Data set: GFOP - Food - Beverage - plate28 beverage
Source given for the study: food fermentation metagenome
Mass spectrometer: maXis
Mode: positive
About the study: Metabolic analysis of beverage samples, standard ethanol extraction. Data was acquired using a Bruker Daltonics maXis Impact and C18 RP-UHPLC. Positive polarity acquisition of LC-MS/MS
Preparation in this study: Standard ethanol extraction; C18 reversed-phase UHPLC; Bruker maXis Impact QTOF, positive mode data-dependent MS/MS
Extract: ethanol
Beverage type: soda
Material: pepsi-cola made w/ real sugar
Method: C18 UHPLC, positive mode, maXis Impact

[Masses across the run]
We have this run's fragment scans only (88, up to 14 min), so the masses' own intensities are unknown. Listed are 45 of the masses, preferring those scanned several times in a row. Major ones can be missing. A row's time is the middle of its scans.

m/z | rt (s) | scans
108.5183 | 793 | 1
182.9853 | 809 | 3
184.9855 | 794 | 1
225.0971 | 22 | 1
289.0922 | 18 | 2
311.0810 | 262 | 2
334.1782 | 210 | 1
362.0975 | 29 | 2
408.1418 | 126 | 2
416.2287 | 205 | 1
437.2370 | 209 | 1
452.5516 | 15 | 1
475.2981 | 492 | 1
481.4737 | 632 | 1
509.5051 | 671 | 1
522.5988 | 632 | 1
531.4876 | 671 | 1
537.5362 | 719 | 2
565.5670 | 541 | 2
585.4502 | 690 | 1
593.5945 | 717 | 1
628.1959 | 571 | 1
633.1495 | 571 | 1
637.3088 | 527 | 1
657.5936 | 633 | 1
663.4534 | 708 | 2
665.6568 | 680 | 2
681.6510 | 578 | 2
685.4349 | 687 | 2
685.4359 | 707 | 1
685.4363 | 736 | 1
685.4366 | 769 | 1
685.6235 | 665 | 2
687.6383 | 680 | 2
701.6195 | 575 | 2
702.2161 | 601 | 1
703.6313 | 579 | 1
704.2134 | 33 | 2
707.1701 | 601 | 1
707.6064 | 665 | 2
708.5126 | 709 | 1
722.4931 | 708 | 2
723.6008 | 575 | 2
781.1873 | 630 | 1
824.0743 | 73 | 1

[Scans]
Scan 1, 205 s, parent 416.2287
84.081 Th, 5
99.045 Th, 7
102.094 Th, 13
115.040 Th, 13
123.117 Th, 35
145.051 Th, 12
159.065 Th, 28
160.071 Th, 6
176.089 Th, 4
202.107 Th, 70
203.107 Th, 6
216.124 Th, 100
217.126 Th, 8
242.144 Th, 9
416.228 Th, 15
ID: Ion C20H34NO8+, likely [M+H]+ of C20H33NO8; structure open.
Candidates for C20H33NO8 [M+H]+, with the chance of each:
COC(=O)CCC(=O)OCCN1C(C)(C)CC(OC(=O)CCC(=O)O)CC1(C)C (in silico) 0.17
none of these 0.83
Peak formulas, by exact mass:
416.228 precursor
216.124 C10H18NO4+
203.107 C13H15O2+
202.107 C9H16NO4+
159.065 C7H11O4+
145.051 C6H9O4+
123.117 C9H15+
115.040 C5H7O3+
99.045 C5H7O2+
84.081 C5H10N+

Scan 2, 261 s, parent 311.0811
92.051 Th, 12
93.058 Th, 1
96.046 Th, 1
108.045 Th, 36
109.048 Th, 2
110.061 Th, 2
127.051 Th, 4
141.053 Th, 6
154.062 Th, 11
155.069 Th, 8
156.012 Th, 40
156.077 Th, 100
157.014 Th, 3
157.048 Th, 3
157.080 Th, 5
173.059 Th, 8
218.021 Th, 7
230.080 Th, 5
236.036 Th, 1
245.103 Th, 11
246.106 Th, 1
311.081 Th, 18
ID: [M+H]+ of C12H14N4O4S, probably Sulfadimethoxine, COc1cc(NS(=O)(=O)c2ccc(N)cc2)nc(OC)n1. Class: Benzene and substituted derivatives.
Candidates for C12H14N4O4S [M+H]+, with the chance of each:
Sulfadimethoxine, COc1cc(NS(=O)(=O)c2ccc(N)cc2)nc(OC)n1 0.79
sulphamoprine, COc1cc(OC)nc(NS(=O)(=O)c2ccc(N)cc2)n1 0.09
Sulfadoxine, COc1ncnc(NS(=O)(=O)c2ccc(N)cc2)c1OC 0.05
none of these 0.07
Peak formulas, by exact mass:
311.081 precursor
245.103 C12H13N4O2+ loss of H2O2S
156.077 C6H10N3O2+ (*Nc1cc(OC)nc(OC)n1)
156.012 C6H6NO2S+ (*S(=O)(=O)c1ccc(N)cc1)
154.062 C6H8N3O2+ (*Nc1cc(OC)nc(OC)n1)
127.051 C5H7N2O2+ loss of C7H8N2O2S
108.045 C6H6NO+

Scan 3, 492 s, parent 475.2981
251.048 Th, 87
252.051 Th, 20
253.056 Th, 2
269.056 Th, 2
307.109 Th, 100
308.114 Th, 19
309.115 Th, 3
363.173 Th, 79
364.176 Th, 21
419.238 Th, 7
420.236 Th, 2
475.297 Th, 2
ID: Ion C28H44O4P+, likely [M+H]+ of C28H43O4P; structure open.
Peak formulas, by exact mass:
475.297 precursor
419.238 C24H36O4P+ loss of C4H8
363.173 C20H28O4P+ loss of C8H16
307.109 C16H20O4P+ loss of C12H24

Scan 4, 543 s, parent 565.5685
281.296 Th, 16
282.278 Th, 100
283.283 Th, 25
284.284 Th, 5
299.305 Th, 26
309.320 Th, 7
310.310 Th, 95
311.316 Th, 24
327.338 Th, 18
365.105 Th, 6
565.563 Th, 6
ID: Tentatively N-[2-(hexadecanoylamino)ethyl]octadecanamide, CCCCCCCCCCCCCCCCCC(=O)NCCNC(=O)CCCCCCCCCCCCCCC or a related isomer (C36H72N2O2, [M+H]+). Class: Fatty Acyls.
Peak formulas, by exact mass:
565.563 precursor
327.338 C20H43N2O+
310.310 C20H40NO+
299.305 C18H39N2O+
282.278 C18H36NO+
281.296 C18H37N2+

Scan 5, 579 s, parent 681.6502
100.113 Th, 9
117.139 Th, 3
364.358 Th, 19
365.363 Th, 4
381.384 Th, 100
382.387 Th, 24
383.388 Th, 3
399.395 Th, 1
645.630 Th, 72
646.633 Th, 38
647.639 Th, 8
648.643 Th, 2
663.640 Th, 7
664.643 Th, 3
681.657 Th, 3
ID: Tentatively CCCCCCC(O)CCCCCCCCCCC(=O)NCCCCCCNC(=O)CCCCCCCCCCC(O)CCCCCC or a related isomer (C42H84N2O4, [M+H]+). Class: Fatty Acyls.
Peak formulas, by exact mass:
681.657 precursor
663.640 C42H83N2O3+ loss of H2O
645.630 C42H81N2O2+ loss of 2 H2O
381.384 C24H49N2O+
364.358 C24H46NO+
100.113 C6H14N+

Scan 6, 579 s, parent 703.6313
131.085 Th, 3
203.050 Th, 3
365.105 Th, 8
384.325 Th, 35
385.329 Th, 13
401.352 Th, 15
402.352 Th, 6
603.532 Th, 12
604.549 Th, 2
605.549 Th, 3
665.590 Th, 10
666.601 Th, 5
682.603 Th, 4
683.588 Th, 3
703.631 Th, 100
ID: Comes out with scan 5, and together they fit one molecule, C42H84N2O4, as [M+H]+ there and [M+Na]+ here. So this ion is probably C42H84N2NaO4+.
Peak formulas, by exact mass:
703.631 precursor
603.532 C37H72NaO4+ loss of C5H12N2
401.352 C24H46N2NaO+
131.085 C10H11+

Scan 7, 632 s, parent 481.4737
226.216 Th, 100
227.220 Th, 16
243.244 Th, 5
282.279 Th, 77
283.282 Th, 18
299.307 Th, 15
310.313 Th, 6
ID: Ion C30H61N2O2+, likely [M+H]+ of C30H60N2O2; structure open.
Candidates for C30H60N2O2 [M+H]+, with the chance of each:
CCCCCCCCCCCCCCCC(=O)NCCNC(=O)CCCCCCCCCCC (in silico) 0.18
none of these 0.82
Peak formulas, by exact mass:
310.313 C20H40NO+ loss of C10H21NO
299.307 C18H39N2O+ loss of C12H22O
282.279 C18H36NO+ loss of C12H25NO
243.244 C14H31N2O+
226.216 C14H28NO+

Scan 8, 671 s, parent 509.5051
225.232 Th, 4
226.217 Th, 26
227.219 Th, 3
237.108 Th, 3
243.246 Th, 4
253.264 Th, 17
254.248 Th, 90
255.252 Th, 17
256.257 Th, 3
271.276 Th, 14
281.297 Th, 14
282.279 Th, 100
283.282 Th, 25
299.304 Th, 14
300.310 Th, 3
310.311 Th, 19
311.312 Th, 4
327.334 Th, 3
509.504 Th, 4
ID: Tentatively N-[2-(tetradecanoylamino)ethyl]hexadecanamide, CCCCCCCCCCCCCCCC(=O)NCCNC(=O)CCCCCCCCCCCCC or a related isomer (C32H64N2O2, [M+H]+). Class: Fatty Acyls.
Peak formulas, by exact mass:
509.504 precursor
310.311 C20H40NO+ loss of C12H25NO
299.304 C18H39N2O+
282.279 C18H36NO+
281.297 C18H37N2+
271.276 C16H35N2O+
254.248 C16H32NO+
253.264 C16H33N2+
226.217 C14H28NO+

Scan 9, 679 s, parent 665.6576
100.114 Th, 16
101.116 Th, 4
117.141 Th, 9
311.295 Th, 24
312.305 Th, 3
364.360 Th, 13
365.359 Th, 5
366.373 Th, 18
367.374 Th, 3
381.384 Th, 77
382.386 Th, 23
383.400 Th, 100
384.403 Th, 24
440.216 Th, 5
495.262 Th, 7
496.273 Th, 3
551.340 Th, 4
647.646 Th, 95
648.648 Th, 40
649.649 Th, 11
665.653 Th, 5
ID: Ion C42H85N2O3+, likely [M+H]+ of C42H84N2O3; structure open. Class: Fatty Acyls.
Candidates for C42H84N2O3 [M+H]+, with the chance of each:
CCCCCCCCCCCCCCCCCC(=O)NCCCCCCNC(=O)CCCCCCCCCCC(O)CCCCCC (in silico) 0.19
none of these 0.81
Peak formulas, by exact mass:
665.653 precursor
647.646 C42H83N2O2+ loss of H2O
383.400 C24H51N2O+
381.384 C24H49N2O+
366.373 C24H48NO+
364.360 C24H46NO+
311.295 C20H39O2+

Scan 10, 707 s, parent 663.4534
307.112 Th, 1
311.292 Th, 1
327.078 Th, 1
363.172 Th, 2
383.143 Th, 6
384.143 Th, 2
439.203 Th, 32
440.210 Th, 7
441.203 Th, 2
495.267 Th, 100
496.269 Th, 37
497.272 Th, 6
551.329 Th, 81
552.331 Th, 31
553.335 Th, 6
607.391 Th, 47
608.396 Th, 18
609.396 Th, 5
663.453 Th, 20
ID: C42H63O4P, seen as [M+H]+. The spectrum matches Tris(2,4-di-tert-butylphenyl)phosphate, CC(C)(C)c1ccc(OP(=O)(Oc2ccc(C(C)(C)C)cc2C(C)(C)C)Oc2ccc(C(C)(C)C)cc2C(C)(C)C)c(C(C)(C)C)c1 (MSI level 2).
Peak formulas, by exact mass:
663.453 precursor
607.391 C38H56O4P+ loss of C4H8
551.329 C34H48O4P+ loss of C8H16
495.267 C30H40O4P+ loss of C12H24
439.203 C26H32O4P+
383.143 C22H24O4P+
327.078 C18H16O4P+

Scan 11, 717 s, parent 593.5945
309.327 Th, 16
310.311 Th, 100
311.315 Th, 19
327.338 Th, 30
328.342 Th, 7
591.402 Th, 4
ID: [M+H]+ of C38H76N2O2; probably CCCCCCCCCCCCCCCCCC(=O)NCCNC(=O)CCCCCCCCCCCCCCCCC or a near isomer.
Peak formulas, by exact mass:
327.338 C20H43N2O+
310.311 C20H40NO+
309.327 C20H41N2+

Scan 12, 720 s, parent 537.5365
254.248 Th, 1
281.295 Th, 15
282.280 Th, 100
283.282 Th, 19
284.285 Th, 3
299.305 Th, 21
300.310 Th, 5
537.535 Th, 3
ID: Tentatively N-[2-(hexadecanoylamino)ethyl]hexadecanamide, CCCCCCCCCCCCCCCC(=O)NCCNC(=O)CCCCCCCCCCCCCCC or a related isomer (C34H68N2O2, [M+H]+). Class: Fatty Acyls.
Peak formulas, by exact mass:
537.535 precursor
299.305 C18H39N2O+
282.280 C18H36NO+
281.295 C18H37N2+

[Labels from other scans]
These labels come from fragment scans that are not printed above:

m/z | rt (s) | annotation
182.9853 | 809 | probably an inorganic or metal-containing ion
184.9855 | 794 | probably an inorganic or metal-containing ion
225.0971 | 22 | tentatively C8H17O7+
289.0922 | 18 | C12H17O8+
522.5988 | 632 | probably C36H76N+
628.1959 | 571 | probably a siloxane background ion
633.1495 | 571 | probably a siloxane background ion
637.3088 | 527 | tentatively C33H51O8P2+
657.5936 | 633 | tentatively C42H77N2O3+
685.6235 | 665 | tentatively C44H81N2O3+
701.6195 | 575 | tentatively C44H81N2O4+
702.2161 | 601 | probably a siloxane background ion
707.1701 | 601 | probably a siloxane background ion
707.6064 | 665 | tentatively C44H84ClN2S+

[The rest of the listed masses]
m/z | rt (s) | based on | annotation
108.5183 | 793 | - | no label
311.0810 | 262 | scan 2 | likely Sulfadimethoxine, C12H14N4O4S [M+H]+, often an added standard
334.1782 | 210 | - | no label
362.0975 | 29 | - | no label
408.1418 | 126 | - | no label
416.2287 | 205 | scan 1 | probably C20H33NO8 [M+H]+
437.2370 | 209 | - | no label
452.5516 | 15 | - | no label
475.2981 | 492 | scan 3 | probably C28H43O4P [M+H]+
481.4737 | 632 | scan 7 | probably C30H60N2O2 [M+H]+
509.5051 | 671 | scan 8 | tentatively N-[2-(tetradecanoylamino)ethyl]hexadecanamide or an isomer, C32H64N2O2 [M+H]+, usually a lab contaminant
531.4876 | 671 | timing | probably [M+Na]+ of the molecule that gives 509.5051 (C32H64N2O2), usually a lab contaminant
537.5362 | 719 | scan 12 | tentatively N-[2-(hexadecanoylamino)ethyl]hexadecanamide or an isomer, C34H68N2O2 [M+H]+, usually a lab contaminant
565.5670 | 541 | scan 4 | tentatively N-[2-(hexadecanoylamino)ethyl]octadecanamide or an isomer, C36H72N2O2 [M+H]+, usually a lab contaminant
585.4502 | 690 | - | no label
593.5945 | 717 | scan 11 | likely CCCCCCCCCCCCCCCCCC(=O)NCCNC(=O)CCCCCCCCCCCCCCCCC or an isomer, C38H76N2O2 [M+H]+, usually a lab contaminant
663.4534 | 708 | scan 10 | putatively Tris(2,4-di-tert-butylphenyl)phosphate, C42H63O4P [M+H]+, usually a lab contaminant
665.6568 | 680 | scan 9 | probably C42H84N2O3 [M+H]+
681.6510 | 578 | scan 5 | tentatively CCCCCCC(O)CCCCCCCCCCC(=O)NCCCCCCNC(=O)CCCCCCCCCCC(O)CCCCCC or an isomer, C42H84N2O4 [M+H]+, usually a lab contaminant
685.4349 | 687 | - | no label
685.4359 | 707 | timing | probably [M+Na]+ of the molecule that gives 663.4534 (putatively Tris(2,4-di-tert-butylphenyl)phosphate), usually a lab contaminant
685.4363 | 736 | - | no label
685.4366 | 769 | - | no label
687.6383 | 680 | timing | probably [M+Na]+ of the molecule that gives 665.6568 (C42H84N2O3)
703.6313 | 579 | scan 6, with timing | probably [M+Na]+ of the molecule that gives 681.6510 (C42H84N2O4), usually a lab contaminant
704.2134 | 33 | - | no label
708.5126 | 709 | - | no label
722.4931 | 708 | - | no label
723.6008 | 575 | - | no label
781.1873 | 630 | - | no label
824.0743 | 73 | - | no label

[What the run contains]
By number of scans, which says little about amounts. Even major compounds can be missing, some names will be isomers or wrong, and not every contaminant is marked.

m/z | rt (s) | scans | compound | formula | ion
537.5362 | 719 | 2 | tentatively N-[2-(hexadecanoylamino)ethyl]hexadecanamide or an isomer, usually a lab contaminant | C34H68N2O2 | [M+H]+
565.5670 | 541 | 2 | tentatively N-[2-(hexadecanoylamino)ethyl]octadecanamide or an isomer, usually a lab contaminant | C36H72N2O2 | [M+H]+
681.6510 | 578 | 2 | tentatively CCCCCCC(O)CCCCCCCCCCC(=O)NCCCCCCNC(=O)CCCCCCCCCCC(O)CCCCCC or an isomer, usually a lab contaminant | C42H84N2O4 | [M+H]+
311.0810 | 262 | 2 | likely Sulfadimethoxine, often an added standard | C12H14N4O4S | [M+H]+
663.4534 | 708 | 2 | putatively Tris(2,4-di-tert-butylphenyl)phosphate, usually a lab contaminant | C42H63O4P | [M+H]+
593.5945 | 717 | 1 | likely CCCCCCCCCCCCCCCCCC(=O)NCCNC(=O)CCCCCCCCCCCCCCCCC or an isomer, usually a lab contaminant | C38H76N2O2 | [M+H]+
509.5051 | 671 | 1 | tentatively N-[2-(tetradecanoylamino)ethyl]hexadecanamide or an isomer, usually a lab contaminant | C32H64N2O2 | [M+H]+